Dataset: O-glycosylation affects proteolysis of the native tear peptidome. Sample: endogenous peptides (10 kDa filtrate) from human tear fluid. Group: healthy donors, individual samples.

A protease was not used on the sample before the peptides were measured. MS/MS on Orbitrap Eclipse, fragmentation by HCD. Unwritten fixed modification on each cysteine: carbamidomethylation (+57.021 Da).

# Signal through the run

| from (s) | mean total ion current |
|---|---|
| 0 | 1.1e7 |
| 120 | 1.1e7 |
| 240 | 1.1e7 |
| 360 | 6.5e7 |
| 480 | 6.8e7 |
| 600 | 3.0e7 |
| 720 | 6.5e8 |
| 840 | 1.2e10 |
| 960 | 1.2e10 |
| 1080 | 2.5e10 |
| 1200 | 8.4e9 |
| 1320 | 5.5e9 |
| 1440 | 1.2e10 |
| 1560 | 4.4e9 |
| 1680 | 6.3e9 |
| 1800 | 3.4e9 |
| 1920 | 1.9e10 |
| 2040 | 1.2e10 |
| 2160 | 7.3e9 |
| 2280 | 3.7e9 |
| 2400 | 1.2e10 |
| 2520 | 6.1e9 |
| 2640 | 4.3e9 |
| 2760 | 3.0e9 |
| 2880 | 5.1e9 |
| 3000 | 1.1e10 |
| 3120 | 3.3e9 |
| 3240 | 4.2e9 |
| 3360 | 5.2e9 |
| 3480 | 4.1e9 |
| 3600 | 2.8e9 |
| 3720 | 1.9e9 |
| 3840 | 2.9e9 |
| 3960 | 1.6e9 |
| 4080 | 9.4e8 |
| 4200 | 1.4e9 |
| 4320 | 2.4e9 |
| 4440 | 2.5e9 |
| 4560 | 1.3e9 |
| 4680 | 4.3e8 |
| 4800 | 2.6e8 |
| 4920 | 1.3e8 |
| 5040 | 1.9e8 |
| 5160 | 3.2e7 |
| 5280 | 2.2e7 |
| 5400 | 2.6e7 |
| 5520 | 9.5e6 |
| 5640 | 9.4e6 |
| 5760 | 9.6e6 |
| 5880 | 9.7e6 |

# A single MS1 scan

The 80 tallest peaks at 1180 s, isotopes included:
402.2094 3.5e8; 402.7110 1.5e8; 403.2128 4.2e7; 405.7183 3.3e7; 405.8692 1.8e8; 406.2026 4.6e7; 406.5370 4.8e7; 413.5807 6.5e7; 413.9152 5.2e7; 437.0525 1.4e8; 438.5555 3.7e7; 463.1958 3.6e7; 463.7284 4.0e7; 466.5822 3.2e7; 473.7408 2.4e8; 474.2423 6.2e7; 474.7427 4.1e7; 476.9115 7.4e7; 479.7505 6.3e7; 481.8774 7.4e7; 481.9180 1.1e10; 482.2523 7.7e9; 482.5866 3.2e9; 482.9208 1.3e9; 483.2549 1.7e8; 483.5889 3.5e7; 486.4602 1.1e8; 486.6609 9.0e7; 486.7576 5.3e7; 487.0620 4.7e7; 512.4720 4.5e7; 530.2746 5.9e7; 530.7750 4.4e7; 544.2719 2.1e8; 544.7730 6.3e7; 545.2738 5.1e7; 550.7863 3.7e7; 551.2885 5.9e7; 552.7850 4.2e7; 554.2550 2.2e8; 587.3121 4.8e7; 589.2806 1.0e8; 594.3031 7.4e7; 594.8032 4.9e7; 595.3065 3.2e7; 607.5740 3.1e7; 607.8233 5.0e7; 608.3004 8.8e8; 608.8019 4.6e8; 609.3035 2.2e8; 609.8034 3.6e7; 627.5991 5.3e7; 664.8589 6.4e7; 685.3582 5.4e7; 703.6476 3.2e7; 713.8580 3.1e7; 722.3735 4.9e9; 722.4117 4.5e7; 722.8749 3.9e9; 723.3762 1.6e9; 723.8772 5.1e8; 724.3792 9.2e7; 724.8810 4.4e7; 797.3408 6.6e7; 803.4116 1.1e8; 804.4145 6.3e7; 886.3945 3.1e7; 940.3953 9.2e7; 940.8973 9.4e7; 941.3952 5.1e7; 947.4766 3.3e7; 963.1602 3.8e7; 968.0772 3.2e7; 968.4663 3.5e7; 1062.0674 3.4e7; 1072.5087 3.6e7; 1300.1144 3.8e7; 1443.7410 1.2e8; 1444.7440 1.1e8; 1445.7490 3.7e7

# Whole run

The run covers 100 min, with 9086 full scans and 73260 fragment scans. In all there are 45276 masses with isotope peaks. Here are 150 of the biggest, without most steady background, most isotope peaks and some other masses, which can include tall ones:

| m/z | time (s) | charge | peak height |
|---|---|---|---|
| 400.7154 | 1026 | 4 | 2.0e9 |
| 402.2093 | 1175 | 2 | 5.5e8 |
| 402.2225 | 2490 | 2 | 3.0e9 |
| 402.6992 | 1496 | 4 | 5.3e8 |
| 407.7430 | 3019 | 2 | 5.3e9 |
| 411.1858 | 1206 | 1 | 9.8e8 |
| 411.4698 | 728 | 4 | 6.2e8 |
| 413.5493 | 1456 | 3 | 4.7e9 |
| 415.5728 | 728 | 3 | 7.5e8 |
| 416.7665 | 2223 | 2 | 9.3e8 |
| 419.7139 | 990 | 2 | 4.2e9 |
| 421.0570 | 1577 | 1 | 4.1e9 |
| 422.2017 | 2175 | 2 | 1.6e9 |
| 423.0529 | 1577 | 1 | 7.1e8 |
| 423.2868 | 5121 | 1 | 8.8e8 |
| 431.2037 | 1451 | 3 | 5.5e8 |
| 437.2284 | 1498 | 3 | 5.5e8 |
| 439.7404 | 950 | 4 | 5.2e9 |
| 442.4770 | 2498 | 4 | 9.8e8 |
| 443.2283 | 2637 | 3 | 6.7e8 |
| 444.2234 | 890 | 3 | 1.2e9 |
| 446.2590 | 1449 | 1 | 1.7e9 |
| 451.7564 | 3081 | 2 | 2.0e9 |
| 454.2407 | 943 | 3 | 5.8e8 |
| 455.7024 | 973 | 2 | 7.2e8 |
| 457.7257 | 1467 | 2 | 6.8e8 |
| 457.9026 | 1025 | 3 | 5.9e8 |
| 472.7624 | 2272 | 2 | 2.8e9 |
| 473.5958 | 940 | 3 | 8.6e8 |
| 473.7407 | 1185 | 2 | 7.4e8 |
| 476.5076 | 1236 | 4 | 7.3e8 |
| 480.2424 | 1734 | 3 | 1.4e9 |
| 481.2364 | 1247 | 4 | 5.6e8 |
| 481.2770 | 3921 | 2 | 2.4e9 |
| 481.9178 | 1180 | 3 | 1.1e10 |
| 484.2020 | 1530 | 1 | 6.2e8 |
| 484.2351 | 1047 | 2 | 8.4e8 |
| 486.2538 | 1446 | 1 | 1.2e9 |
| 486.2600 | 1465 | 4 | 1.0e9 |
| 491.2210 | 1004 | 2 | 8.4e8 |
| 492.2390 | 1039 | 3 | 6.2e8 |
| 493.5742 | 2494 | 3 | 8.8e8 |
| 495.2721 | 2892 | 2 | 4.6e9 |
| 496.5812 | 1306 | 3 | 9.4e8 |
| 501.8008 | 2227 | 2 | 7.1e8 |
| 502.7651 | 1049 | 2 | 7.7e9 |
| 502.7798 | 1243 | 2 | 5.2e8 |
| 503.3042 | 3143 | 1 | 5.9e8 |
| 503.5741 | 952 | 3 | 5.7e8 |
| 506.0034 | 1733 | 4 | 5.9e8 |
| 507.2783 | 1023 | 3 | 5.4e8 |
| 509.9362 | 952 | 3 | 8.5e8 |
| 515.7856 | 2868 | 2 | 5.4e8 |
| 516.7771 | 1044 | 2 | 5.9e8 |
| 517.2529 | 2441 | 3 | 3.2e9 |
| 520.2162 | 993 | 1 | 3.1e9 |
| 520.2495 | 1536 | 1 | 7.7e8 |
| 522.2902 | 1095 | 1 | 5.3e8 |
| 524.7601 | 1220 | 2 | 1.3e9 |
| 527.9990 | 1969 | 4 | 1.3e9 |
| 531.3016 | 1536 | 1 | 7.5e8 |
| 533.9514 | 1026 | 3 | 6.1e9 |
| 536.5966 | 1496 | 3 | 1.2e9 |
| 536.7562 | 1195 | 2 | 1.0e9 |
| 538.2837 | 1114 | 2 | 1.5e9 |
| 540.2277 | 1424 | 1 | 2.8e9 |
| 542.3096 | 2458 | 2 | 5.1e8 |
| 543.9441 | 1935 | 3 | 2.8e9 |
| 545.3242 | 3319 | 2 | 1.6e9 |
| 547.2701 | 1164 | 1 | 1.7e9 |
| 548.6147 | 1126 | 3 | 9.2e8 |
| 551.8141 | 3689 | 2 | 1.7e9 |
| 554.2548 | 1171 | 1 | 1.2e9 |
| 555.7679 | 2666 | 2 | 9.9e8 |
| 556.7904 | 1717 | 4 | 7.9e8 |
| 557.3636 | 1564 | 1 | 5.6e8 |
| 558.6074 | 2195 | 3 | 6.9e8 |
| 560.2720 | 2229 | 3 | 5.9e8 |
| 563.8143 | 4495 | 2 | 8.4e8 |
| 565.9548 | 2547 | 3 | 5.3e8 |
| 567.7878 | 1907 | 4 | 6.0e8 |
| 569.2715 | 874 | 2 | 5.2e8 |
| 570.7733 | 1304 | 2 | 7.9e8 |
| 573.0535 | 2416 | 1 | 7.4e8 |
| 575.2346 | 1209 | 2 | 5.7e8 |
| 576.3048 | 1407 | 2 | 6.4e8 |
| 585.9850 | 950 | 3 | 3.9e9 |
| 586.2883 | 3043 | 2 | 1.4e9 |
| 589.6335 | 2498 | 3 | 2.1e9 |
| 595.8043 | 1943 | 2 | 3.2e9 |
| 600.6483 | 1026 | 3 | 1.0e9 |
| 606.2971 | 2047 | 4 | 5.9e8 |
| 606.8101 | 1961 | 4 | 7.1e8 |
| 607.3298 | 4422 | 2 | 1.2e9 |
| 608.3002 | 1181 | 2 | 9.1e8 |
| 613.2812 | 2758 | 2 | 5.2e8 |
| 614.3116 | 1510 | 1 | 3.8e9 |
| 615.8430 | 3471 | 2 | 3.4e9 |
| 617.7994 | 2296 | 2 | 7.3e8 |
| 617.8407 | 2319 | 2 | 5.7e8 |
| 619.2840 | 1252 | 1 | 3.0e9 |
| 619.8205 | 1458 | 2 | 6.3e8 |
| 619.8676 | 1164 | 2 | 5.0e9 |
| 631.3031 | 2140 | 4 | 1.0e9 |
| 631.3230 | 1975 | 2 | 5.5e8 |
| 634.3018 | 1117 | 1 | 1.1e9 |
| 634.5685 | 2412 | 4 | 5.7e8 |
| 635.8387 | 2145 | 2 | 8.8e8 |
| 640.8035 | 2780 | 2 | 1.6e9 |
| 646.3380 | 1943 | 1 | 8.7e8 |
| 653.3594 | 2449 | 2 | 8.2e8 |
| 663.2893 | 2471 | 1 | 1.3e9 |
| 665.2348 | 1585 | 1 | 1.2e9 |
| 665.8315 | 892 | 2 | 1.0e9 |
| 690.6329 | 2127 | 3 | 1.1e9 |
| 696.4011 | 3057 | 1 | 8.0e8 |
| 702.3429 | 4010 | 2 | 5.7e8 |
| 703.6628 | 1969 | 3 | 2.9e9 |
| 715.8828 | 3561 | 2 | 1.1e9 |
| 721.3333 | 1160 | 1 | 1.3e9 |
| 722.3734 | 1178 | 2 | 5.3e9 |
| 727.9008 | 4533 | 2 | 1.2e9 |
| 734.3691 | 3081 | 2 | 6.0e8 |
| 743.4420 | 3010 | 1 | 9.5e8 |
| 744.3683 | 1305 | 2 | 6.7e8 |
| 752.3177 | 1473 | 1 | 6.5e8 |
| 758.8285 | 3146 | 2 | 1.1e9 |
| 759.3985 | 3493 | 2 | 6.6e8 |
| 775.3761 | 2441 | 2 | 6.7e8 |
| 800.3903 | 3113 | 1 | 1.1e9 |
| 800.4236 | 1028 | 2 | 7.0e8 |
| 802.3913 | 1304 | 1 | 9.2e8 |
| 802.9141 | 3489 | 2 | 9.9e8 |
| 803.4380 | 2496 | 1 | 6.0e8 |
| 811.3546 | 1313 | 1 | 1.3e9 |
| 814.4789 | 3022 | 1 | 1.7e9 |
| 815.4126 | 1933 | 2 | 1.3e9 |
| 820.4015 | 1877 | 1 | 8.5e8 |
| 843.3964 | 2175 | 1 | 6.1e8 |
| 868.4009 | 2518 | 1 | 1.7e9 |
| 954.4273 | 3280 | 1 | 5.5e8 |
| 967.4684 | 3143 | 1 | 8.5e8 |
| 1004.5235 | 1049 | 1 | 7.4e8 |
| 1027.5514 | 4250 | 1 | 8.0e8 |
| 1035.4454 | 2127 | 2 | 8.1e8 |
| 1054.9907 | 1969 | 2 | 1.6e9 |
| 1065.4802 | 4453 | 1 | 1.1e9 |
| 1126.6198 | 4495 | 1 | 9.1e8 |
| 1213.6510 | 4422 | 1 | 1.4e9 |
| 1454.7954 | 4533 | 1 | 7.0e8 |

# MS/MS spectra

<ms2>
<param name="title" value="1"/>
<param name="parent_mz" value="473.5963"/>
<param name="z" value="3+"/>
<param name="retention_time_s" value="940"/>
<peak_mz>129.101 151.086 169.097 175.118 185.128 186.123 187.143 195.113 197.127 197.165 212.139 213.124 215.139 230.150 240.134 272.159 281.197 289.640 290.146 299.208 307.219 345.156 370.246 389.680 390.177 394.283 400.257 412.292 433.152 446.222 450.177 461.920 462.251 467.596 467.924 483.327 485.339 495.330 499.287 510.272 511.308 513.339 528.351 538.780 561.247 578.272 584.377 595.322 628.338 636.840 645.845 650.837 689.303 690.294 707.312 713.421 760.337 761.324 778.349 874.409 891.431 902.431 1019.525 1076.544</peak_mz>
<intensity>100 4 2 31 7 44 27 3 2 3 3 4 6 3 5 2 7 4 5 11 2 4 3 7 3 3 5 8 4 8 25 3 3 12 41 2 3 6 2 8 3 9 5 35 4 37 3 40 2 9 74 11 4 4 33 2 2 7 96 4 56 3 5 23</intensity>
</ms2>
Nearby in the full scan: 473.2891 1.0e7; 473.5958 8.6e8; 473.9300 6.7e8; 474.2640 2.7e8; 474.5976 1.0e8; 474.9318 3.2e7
Identified fragments: {"y6": 778.35, "y11++": 645.85, "y7": 891.43, "internal-GK": 186.12, "prec-NH3+++": 467.92, "y10++": 595.32, "y4": 578.27, "y9++": 538.78, "y5": 707.31, "y1": 175.12, "internal-TL-CO": 187.14, "y3": 450.18, "y9": 1076.54, "prec-H2O+++": 467.60, "internal-LGK": 299.21, "y11-H2O++": 636.84, "internal-LGKI": 412.29, "y8++": 510.27, "y7++": 446.22, "y6++": 389.68, "internal-IA": 185.13, "y6-NH3": 761.32, "internal-TL": 215.14, "y2": 290.15, "b4": 400.26, "b5": 528.35, "y8": 1019.53, "y5-H2O++": 345.16, "y4++": 289.64, "y5-H2O": 689.30, "b2-NH3": 213.12, "y4-NH3": 561.25, "y3-NH3": 433.15, "y7-NH3": 874.41, "y5-NH3": 690.29, "b2": 230.15, "internal-GKIA": 370.25, "b2-H2O": 212.14, "internal-TL-H2O": 197.13, "y6-H2O": 760.34, "internal-TLG": 272.16}
Peptide matches: {"KTLGKIAEKCDR": "high"}
Protein: Secretoglobin family 1D member 1 (SCGB1D1, O95968)

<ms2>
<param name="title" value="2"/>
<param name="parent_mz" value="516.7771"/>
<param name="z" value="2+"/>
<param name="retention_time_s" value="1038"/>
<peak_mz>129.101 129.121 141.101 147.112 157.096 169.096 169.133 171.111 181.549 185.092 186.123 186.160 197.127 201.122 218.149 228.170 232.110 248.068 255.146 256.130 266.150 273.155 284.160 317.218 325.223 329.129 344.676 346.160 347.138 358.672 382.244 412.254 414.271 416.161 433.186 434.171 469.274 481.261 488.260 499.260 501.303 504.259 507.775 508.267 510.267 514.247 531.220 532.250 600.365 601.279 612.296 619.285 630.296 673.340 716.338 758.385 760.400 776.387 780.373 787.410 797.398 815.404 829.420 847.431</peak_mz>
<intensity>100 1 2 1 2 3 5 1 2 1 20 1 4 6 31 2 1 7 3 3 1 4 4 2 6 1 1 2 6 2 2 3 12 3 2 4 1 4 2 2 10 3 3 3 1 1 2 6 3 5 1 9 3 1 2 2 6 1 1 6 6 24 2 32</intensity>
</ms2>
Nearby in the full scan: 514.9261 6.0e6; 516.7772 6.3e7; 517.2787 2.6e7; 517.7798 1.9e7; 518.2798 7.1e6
Identified fragments: {"y8": 847.43, "y2": 218.15, "b8": 815.40, "b2": 186.12, "y4": 414.27, "y5": 501.30, "b6": 619.29, "internal-SC": 248.07, "internal-SCV": 347.14, "a8": 787.41, "y7": 760.40, "b8-H2O": 797.40, "y2-NH3": 201.12, "b5": 532.25, "internal-PVK": 325.22, "b6-H2O": 601.28, "internal-PV-CO": 169.13, "internal-VSP": 284.16, "internal-PV": 197.13, "internal-SCVS": 434.17, "b3": 273.16, "b3-H2O": 255.15, "prec-NH3++": 508.27, "b2-NH3": 169.10, "prec-H2O++": 507.78, "y6": 600.37, "internal-SPVK": 412.25, "b3-NH3": 256.13, "a5": 504.26, "b4-NH3": 416.16, "b7": 716.34, "internal-VK": 228.17, "y8-H2O": 829.42, "b4": 433.19, "y3": 317.22, "internal-SP-CO": 157.10, "b7++": 358.67, "internal-SP": 185.09, "b5-H2O": 514.25, "internal-SCV-H2O": 329.13, "internal-VSP-H2O": 266.15}
Peptide matches: {"GKSCVSPVKA": "high"}
Protein: Antileukoproteinase (SLPI, P03973)

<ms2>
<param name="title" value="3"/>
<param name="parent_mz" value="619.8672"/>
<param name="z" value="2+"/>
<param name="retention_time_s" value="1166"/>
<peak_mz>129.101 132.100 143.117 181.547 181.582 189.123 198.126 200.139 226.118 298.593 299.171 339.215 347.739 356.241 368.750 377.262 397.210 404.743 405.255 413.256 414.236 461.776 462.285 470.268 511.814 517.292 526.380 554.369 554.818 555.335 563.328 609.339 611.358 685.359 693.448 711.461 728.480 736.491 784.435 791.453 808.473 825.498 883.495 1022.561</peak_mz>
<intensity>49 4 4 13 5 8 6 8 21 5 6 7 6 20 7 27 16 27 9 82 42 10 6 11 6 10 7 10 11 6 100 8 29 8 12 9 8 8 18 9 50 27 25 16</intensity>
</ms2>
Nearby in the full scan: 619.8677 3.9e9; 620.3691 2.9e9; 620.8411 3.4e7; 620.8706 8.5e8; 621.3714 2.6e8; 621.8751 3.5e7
Identified fragments: {"b9++": 413.26, "b9-NH3": 808.47, "y5": 414.24, "prec-NH3++": 611.36, "b9-NH3++": 404.74, "b9": 825.50, "y11": 883.50, "internal-GAP": 226.12, "b3": 356.24, "b7-H2O": 693.45, "b12-NH3++": 517.29, "b7": 711.46, "internal-AK": 200.14, "y2": 189.12, "b3-NH3": 339.22}
Peptide matches: {"KRAKVGAGGGAPVA": "low"}
Protein: Striated muscle preferentially expressed protein kinase (SPEG, Q15772), if the peptide is right

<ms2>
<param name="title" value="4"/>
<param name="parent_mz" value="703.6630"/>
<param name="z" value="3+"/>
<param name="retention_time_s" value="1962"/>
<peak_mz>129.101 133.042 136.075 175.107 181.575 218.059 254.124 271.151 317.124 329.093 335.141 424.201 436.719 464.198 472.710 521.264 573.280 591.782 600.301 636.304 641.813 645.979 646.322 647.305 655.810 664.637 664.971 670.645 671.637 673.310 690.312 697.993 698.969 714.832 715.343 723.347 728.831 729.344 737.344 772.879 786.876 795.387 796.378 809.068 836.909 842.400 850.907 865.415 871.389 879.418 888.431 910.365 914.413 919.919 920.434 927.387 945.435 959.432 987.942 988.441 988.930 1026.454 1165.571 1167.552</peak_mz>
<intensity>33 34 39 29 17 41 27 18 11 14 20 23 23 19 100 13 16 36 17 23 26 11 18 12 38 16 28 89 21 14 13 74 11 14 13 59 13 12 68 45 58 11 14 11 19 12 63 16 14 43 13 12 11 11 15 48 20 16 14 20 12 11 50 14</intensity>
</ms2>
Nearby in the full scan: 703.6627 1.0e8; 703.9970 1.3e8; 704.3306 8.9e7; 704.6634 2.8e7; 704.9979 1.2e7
Identified fragments: {"b7++": 472.71, "prec-NH3+++": 697.99, "b11-NH3++": 737.34, "b13-NH3++": 850.91, "b12-NH3++": 786.88, "y10": 1165.57, "b7-NH3": 927.39, "b14-NH3++": 879.42, "internal-GC": 218.06, "Imm-Y": 136.08, "b10-NH3++": 655.81, "b9-NH3++": 591.78, "Imm-C(cam)": 133.04, "y2": 175.11, "b2-NH3": 254.12, "y3": 335.14, "b16-NH3++ M+1": 988.44, "b7-NH3++": 464.20, "b2": 271.15, "b9++": 600.30, "b15-NH3++": 959.43, "b16-NH3++": 987.94, "y3-H2O": 317.12, "b8-NH3": 1026.45, "b12++": 795.39, "y15++": 919.92}
Peptide matches: {"NRCQNRDVRQYVQGCGV": "fairly high"}
Protein: Lysozyme C (LYZ, P61626)

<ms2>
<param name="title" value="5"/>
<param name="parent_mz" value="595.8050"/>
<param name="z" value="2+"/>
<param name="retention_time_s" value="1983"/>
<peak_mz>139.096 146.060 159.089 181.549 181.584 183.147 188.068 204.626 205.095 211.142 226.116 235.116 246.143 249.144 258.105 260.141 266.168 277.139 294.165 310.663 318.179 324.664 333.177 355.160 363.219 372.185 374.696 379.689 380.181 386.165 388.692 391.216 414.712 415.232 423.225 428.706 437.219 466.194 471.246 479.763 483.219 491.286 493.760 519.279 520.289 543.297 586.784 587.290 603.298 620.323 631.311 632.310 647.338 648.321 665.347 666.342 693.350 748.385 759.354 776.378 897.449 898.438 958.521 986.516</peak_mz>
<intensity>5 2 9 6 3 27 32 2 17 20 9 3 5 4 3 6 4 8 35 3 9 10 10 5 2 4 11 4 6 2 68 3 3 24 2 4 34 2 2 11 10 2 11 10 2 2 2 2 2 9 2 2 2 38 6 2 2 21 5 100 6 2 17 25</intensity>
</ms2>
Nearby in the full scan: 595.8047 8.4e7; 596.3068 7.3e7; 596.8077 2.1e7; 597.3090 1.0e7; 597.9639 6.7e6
Identified fragments: {"b6": 776.38, "b6++": 388.69, "b5": 648.32, "b2": 294.17, "b7++": 437.22, "internal-PL-CO": 183.15, "b8": 986.52, "y3": 415.23, "a6": 748.39, "internal-PL": 211.14, "a8": 958.52, "y1": 205.10, "b8++": 493.76, "b4": 519.28, "b5++": 324.66, "internal-PQEQ": 483.22, "Imm-W": 159.09, "internal-PQ": 226.12, "a5": 620.32, "y2": 318.18, "b2-NH3": 277.14, "b4++": 260.14, "y7": 897.45, "b6-NH3++": 380.18, "internal-PQE": 355.16, "b6-NH3": 759.35, "b6-H2O++": 379.69, "b7-NH3++": 428.71, "a2": 266.17, "internal-QE": 258.11, "b3": 391.22, "prec-NH3++": 587.29, "internal-PQEQPL": 693.35, "internal-QEQ": 386.17, "a4": 491.29, "y4": 543.30, "a3": 363.22}
Peptide matches: {"RHPQEQPLW": "high"}
Protein: Proline-rich protein 4 (PRR4, Q16378)

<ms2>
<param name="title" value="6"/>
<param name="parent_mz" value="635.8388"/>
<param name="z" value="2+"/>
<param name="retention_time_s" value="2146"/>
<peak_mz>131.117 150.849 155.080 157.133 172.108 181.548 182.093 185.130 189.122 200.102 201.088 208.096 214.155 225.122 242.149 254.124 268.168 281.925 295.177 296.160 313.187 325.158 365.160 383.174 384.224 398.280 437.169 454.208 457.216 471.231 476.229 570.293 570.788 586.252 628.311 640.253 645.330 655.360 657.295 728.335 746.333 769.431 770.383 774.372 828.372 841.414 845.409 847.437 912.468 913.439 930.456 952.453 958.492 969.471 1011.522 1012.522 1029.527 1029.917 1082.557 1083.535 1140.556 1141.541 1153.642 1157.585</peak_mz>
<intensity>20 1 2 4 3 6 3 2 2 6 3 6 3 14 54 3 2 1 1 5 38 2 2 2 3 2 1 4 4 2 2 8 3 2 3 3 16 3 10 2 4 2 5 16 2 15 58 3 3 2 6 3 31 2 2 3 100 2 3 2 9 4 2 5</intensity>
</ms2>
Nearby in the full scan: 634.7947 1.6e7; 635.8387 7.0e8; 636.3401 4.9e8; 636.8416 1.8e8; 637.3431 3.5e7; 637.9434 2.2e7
Identified fragments: {"y10": 1029.53, "y8": 845.41, "b2": 242.15, "b3": 313.19, "y9": 958.49, "y7": 774.37, "y6": 645.33, "b2-NH3": 225.12, "y11-NH3": 1140.56, "y11-H2O++": 570.29, "internal-QA": 200.10, "b3-NH3": 296.16, "y11": 1157.59, "internal-NRAD": 457.22, "b10": 1082.56, "internal-QAIA": 384.22, "a2": 214.16, "internal-AE": 201.09, "internal-QA-CO": 172.11, "y11-NH3++": 570.79, "y2": 189.12, "y10-H2O": 1011.52, "internal-AENR": 471.23, "b3-H2O": 295.18}
Peptide matches: {"IQAIAENRADAV": "high"}
Protein: Lactotransferrin (LTF, P02788)

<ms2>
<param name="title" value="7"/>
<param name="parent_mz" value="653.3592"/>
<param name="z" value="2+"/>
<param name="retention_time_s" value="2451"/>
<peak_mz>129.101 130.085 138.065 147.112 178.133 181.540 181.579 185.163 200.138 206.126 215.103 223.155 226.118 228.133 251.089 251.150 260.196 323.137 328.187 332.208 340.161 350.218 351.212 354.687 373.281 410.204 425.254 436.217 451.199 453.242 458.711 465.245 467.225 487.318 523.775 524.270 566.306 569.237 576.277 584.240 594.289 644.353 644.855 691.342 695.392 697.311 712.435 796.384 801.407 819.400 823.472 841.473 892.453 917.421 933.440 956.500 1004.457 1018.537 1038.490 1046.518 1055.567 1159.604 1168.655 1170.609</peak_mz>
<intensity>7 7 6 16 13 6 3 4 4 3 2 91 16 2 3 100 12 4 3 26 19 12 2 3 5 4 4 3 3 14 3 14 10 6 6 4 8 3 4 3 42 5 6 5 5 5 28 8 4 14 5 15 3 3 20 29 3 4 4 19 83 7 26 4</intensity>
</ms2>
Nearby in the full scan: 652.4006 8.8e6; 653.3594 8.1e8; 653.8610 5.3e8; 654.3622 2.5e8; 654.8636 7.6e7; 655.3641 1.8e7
Identified fragments: {"b2": 251.15, "a2": 223.16, "y9": 1055.57, "b5": 594.29, "y8": 956.50, "y6": 712.44, "b3-H2O": 332.21, "y10": 1168.66, "b8": 933.44, "b9": 1046.52, "internal-PQN": 340.16, "internal-PQ": 226.12, "y1": 147.11, "y7": 841.47, "b7": 819.40, "b4": 465.25, "internal-PQNL": 453.24, "b3": 350.22, "y2": 260.20, "b8++": 467.23, "y1-H2O": 129.10, "y1-NH3": 130.09, "b10": 1159.60, "y4": 487.32, "prec-NH3++": 644.86, "b9++": 523.78, "b6": 691.34, "y7-H2O": 823.47, "prec-H2O++": 644.35, "y3": 373.28, "b7++": 410.20, "b5-H2O": 576.28, "internal-NL-CO": 200.14, "internal-LVD": 328.19, "b8-NH3++": 458.71, "internal-VD": 215.10, "internal-NL": 228.13}
Peptide matches: {"HLVDEPQNLIK": "high"}
Protein: Albumin (ALB, P02769, Bos taurus), a common contaminant

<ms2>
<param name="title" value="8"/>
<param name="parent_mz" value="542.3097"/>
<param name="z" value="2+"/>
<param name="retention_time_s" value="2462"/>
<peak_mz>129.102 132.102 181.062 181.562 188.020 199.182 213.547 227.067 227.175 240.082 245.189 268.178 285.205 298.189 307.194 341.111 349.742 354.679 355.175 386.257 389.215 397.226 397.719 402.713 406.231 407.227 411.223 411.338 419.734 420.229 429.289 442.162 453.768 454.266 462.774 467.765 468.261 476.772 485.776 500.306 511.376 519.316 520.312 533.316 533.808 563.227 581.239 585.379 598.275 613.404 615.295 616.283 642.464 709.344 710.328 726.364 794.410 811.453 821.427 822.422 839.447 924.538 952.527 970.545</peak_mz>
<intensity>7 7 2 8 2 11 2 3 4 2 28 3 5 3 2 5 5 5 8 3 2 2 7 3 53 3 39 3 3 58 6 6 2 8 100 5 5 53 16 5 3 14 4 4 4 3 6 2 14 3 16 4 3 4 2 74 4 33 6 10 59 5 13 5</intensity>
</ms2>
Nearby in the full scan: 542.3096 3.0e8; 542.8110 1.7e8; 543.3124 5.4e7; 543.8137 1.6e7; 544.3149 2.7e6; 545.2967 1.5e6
Identified fragments: {"b6": 726.36, "b7": 839.45, "b7++": 420.23, "b8++": 476.77, "b7-H2O++": 411.22, "a7": 811.45, "y2": 245.19, "b5": 598.28, "b8": 952.53, "b7-NH3": 822.42, "b6-NH3++": 355.18, "y1": 132.10, "y7++": 429.29, "b7-H2O": 821.43, "b4": 442.16, "b5-NH3": 581.24, "a8": 924.54, "b8-NH3++": 468.26, "internal-RK": 285.21, "b6-H2O++": 354.68, "b8-H2O++": 467.77, "b3": 341.11, "b6-NH3": 709.34, "prec-H2O++": 533.32, "prec-NH3++": 533.81, "b2": 227.07, "internal-RKII": 511.38, "y5": 642.46, "internal-TRK": 386.26}
Peptide matches: {"[Gln->pyro-Glu]-QDNTRKIII": "high"}
Protein: Prolactin-inducible protein (PIP, P12273)

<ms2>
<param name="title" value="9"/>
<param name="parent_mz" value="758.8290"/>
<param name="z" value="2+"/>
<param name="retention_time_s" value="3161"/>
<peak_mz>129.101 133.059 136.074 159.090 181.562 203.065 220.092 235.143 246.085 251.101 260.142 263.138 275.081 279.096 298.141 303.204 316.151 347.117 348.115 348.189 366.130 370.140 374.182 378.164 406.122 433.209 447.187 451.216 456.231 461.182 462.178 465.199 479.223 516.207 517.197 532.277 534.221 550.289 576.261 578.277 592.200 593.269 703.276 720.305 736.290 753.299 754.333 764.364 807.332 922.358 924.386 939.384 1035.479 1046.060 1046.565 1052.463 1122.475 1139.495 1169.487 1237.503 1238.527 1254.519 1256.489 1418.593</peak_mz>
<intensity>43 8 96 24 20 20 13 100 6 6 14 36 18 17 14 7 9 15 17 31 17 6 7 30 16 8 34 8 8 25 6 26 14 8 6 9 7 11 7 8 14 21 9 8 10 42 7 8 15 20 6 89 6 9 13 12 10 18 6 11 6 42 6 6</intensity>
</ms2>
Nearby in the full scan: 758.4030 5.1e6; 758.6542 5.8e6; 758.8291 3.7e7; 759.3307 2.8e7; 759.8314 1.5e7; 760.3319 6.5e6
Identified fragments: {"a2": 235.14, "Imm-Y": 136.07, "y7": 939.38, "y6": 753.30, "y10": 1254.52, "b2": 263.14, "b4-H2O": 447.19, "y3": 348.19, "b3": 378.16, "b4": 465.20, "y7-H2O++": 461.18, "Imm-W": 159.09, "y5": 593.27, "y7-NH3": 922.36, "y2-NH3": 203.07, "y9": 1139.50, "internal-CN": 275.08, "internal-YDS": 366.13, "internal-YD": 279.10, "internal-CNM": 406.12, "internal-WC": 347.12, "y4": 479.22, "internal-WCNM": 592.20, "internal-MK": 260.14, "internal-DSI-H2O": 298.14, "y2": 220.09, "y8": 1052.46, "y10-NH3": 1237.50, "a5": 550.29, "y9-NH3": 1122.48, "internal-DSI": 316.15, "y1": 133.06, "b5": 578.28, "b6": 764.36, "internal-NMK": 374.18, "b9": 1169.49, "b7": 924.39, "internal-YD-CO": 251.10}
Peptide matches: {"VYDSIWCNMKSN": "high"}
Protein: Mammaglobin-B (SCGB2A1, O75556)

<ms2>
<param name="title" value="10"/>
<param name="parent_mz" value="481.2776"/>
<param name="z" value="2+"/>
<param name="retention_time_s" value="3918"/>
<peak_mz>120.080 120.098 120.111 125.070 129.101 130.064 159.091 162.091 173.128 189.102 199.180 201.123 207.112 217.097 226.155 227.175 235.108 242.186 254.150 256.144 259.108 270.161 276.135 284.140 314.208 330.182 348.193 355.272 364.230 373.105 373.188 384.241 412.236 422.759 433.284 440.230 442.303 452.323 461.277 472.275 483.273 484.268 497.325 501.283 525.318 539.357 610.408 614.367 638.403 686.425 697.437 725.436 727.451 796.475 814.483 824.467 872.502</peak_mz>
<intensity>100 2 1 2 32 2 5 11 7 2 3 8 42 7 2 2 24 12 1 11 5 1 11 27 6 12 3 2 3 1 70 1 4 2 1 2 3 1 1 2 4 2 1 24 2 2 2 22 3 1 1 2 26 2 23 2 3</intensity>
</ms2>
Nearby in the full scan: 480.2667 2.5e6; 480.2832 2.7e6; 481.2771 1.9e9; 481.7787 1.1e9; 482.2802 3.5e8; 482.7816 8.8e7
Identified fragments: {"Imm-F": 120.08, "y3": 373.19, "a2": 207.11, "internal-PW": 284.14, "y6": 727.45, "b2": 235.11, "y4": 501.28, "y7": 814.48, "y5": 614.37, "b3-H2O": 330.18, "internal-LK": 242.19, "internal-PW-CO": 256.14, "y2": 276.14, "internal-SL": 201.12, "internal-SL-CO": 173.13, "b2-H2O": 217.10, "internal-SLL": 314.21, "Imm-W": 159.09, "y4-H2O": 483.27, "internal-KPW": 412.24, "internal-LL-CO": 199.18, "b3": 348.19, "y6++": 364.23, "internal-SLLK": 442.30, "b7": 872.50, "internal-KP": 226.16, "internal-LLK": 355.27, "prec-H2O++": 472.28, "y7-H2O": 796.48, "internal-LL": 227.18, "internal-LKPW": 525.32, "internal-LLKP": 452.32, "b6": 686.43, "b4": 461.28, "a4": 433.28}
Peptide matches: {"FSLLKPWA": "high"}
Protein: Extracellular glycoprotein lacritin (LACRT, Q9GZZ8)

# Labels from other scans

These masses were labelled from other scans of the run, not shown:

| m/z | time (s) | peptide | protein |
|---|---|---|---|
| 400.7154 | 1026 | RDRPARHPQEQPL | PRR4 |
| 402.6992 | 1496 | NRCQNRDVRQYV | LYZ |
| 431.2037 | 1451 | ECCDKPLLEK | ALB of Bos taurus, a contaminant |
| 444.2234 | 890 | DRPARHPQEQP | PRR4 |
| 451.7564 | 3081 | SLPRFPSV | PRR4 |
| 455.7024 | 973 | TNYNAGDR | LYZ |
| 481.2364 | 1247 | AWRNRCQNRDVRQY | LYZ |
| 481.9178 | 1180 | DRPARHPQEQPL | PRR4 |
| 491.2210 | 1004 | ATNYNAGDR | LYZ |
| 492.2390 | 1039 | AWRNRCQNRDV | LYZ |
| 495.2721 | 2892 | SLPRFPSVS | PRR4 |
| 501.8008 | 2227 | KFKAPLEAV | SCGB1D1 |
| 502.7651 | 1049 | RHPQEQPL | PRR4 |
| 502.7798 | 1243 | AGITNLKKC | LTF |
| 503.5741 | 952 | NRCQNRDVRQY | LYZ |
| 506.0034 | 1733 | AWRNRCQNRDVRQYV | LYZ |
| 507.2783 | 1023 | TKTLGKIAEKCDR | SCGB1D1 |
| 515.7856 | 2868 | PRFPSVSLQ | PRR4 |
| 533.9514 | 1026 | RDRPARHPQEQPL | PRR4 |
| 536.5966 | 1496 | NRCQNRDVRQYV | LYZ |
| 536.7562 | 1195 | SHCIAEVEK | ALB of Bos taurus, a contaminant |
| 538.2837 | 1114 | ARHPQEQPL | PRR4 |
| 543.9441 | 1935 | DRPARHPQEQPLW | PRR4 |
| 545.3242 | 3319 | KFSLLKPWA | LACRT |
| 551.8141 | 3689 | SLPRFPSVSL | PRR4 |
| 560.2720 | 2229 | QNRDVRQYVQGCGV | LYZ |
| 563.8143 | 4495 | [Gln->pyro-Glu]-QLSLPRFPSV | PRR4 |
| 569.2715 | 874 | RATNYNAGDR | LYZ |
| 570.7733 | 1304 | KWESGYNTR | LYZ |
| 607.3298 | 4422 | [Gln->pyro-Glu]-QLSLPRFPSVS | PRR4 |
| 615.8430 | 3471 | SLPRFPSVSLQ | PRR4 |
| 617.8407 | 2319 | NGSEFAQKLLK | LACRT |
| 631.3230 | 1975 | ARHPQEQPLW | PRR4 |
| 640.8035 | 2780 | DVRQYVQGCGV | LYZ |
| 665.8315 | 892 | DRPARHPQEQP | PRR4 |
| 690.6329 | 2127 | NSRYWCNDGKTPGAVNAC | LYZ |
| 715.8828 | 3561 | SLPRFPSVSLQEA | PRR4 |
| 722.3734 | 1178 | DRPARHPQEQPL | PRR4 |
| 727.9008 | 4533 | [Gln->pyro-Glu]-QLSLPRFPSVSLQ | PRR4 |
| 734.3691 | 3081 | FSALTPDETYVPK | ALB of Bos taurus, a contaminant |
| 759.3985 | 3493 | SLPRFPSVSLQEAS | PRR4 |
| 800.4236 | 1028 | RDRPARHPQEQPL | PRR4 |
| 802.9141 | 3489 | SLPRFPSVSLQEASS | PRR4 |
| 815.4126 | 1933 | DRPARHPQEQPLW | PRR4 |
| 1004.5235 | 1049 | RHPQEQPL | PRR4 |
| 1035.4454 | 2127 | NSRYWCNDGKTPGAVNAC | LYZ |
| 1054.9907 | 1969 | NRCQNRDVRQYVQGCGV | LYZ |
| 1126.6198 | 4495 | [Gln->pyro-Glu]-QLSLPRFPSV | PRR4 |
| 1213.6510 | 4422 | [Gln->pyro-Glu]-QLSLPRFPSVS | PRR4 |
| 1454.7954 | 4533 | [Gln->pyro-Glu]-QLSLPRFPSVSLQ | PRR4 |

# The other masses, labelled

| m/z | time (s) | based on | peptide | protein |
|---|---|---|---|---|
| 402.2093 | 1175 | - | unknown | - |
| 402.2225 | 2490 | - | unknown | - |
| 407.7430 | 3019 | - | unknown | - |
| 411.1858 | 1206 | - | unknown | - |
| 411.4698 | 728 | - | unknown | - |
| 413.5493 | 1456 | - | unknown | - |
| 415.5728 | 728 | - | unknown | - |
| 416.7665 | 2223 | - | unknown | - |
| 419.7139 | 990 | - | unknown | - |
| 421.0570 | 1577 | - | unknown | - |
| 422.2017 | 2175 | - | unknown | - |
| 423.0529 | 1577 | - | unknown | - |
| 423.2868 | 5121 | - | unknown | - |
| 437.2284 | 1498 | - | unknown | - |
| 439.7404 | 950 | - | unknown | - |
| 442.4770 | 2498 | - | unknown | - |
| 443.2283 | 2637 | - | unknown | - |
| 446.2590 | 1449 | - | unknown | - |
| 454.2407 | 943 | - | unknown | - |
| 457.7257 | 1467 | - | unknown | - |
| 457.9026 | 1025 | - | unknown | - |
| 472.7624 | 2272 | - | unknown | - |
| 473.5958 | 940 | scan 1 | KTLGKIAEKCDR | SCGB1D1 |
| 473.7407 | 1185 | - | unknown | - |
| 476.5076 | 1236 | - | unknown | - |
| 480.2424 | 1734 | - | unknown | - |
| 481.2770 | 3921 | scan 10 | FSLLKPWA | LACRT |
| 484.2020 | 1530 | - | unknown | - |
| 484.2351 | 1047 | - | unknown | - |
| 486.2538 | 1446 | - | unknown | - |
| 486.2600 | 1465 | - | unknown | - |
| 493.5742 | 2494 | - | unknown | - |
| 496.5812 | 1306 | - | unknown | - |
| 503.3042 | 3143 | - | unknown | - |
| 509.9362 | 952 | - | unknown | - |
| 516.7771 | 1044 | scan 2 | GKSCVSPVKA | SLPI |
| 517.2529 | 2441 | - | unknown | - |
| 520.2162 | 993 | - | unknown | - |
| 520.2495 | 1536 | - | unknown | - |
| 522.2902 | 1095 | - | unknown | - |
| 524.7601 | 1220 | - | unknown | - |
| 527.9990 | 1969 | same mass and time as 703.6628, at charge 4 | NRCQNRDVRQYVQGCGV | LYZ |
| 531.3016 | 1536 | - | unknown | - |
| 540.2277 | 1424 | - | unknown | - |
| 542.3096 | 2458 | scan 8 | [Gln->pyro-Glu]-QDNTRKIII | PIP |
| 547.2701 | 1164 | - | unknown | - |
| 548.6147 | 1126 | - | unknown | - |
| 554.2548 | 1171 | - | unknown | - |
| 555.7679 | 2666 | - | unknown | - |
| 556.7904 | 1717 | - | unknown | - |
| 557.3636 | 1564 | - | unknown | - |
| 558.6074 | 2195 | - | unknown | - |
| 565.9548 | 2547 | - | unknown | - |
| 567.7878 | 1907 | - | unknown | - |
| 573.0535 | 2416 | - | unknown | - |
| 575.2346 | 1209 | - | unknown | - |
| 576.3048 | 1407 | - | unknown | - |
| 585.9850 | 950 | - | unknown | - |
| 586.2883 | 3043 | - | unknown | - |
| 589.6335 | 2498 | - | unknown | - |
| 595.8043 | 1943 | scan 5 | RHPQEQPLW | PRR4 |
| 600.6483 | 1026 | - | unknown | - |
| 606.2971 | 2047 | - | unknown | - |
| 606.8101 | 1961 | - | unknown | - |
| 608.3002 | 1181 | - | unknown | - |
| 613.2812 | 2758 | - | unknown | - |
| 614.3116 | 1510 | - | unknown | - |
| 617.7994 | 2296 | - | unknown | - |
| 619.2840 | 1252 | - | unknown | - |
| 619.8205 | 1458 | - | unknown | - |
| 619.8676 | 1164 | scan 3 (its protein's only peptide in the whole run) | KRAKVGAGGGAPVA (only a guess) | SPEG, if the peptide is right (rests on one peptide) |
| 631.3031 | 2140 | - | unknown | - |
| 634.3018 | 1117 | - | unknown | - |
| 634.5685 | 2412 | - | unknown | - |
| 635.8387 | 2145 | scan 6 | IQAIAENRADAV | LTF |
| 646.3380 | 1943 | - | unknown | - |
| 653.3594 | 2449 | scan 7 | HLVDEPQNLIK | ALB of Bos taurus, a contaminant |
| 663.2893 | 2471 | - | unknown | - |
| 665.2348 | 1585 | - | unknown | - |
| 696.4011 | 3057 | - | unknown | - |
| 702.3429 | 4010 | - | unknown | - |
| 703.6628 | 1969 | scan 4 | NRCQNRDVRQYVQGCGV | LYZ |
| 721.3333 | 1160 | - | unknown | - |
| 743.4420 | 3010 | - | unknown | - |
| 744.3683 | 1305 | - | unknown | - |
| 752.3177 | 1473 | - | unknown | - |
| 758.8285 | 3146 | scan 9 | VYDSIWCNMKSN | SCGB2A1 |
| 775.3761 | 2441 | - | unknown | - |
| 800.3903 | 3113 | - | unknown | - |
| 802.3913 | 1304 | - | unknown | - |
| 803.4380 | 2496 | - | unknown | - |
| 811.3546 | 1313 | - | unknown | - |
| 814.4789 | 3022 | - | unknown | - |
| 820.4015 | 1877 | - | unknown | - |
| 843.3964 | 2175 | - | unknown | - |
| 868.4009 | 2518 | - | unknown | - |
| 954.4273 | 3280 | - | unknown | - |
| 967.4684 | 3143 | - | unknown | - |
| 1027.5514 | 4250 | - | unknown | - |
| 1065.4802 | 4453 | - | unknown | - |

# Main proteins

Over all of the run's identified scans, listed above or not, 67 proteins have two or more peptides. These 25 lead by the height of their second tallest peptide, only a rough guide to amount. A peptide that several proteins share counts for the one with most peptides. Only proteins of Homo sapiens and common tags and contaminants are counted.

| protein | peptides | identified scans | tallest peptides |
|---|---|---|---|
| Proline-rich protein 4 (PRR4, Q16378) | 195 | 1691 | 1.1e10 7.7e9 6.1e9 |
| Lysozyme C (LYZ, P61626) | 505 | 2293 | 9.9e9 2.9e9 2.1e9 |
| Extracellular glycoprotein lacritin (LACRT, Q9GZZ8) | 202 | 952 | 2.4e9 1.6e9 6.4e8 |
| Albumin (ALB, P02769, Bos taurus), a common contaminant | 80 | 372 | 1.0e9 8.2e8 7.2e8 |
| Secretoglobin family 1D member 1 (SCGB1D1, O95968) | 131 | 474 | 8.6e8 7.1e8 5.4e8 |
| Lactotransferrin (LTF, P02788) | 394 | 1443 | 8.8e8 5.2e8 4.0e8 |
| Basic salivary proline-rich protein 2 (PRB2, P02812) | 42 | 232 | 4.4e8 3.6e8 8.3e7 |
| Mammaglobin-B (SCGB2A1, O75556) | 46 | 180 | 1.1e9 3.0e8 2.3e8 |
| Prolactin-inducible protein (PIP, P12273) | 12 | 46 | 5.1e8 3.0e8 5.3e7 |
| Opiorphin prepropeptide (OPRPN, Q99935) | 128 | 864 | 1.9e8 1.6e8 1.4e8 |
| Salivary acidic proline-rich phosphoprotein 1/2 (PRH1, P02810) | 45 | 206 | 1.6e8 1.5e8 5.0e7 |
| Antileukoproteinase (SLPI, P03973) | 46 | 202 | 5.9e8 1.3e8 1.2e8 |
| Lipocalin-1 (LCN1, P31025) | 43 | 129 | 3.1e8 1.3e8 9.7e7 |
| Mucin-like protein 1 (MUCL1, Q96DR8) | 4 | 21 | 5.5e7 5.2e7 1.1e7 |
| Zinc-alpha-2-glycoprotein (AZGP1, P25311) | 29 | 90 | 5.3e7 4.6e7 4.0e7 |
| Dermcidin (DCD, P81605), a common contaminant | 35 | 77 | 5.6e7 3.8e7 3.8e7 |
| Cystatin-S (CST4, P01036) | 20 | 75 | 4.0e7 3.7e7 3.6e7 |
| Filaggrin (FLG, P20930), a common contaminant | 45 | 86 | 1.7e8 3.2e7 2.0e7 |
| Beta-2-microglobulin (B2M, P61769) | 7 | 31 | 4.9e7 3.2e7 2.2e7 |
| C-X-C motif chemokine 17 (CXCL17, Q6UXB2) | 6 | 18 | 8.7e7 3.1e7 1.5e7 |
| Submaxillary gland androgen-regulated protein 3B (SMR3B, P02814) | 25 | 180 | 8.1e7 3.0e7 2.5e7 |
| Phospholipase A2, membrane associated (PLA2G2A, P14555) | 34 | 74 | 3.6e7 3.0e7 2.5e7 |
| Basic salivary proline-rich protein 4 (PRB4, P10163) | 20 | 62 | 1.1e8 3.0e7 2.5e7 |
| Polymeric immunoglobulin receptor (PIGR, P01833) | 44 | 107 | 2.8e7 2.7e7 2.3e7 |
| Statherin (STATH, P02808) | 27 | 68 | 2.9e7 2.6e7 1.2e7 |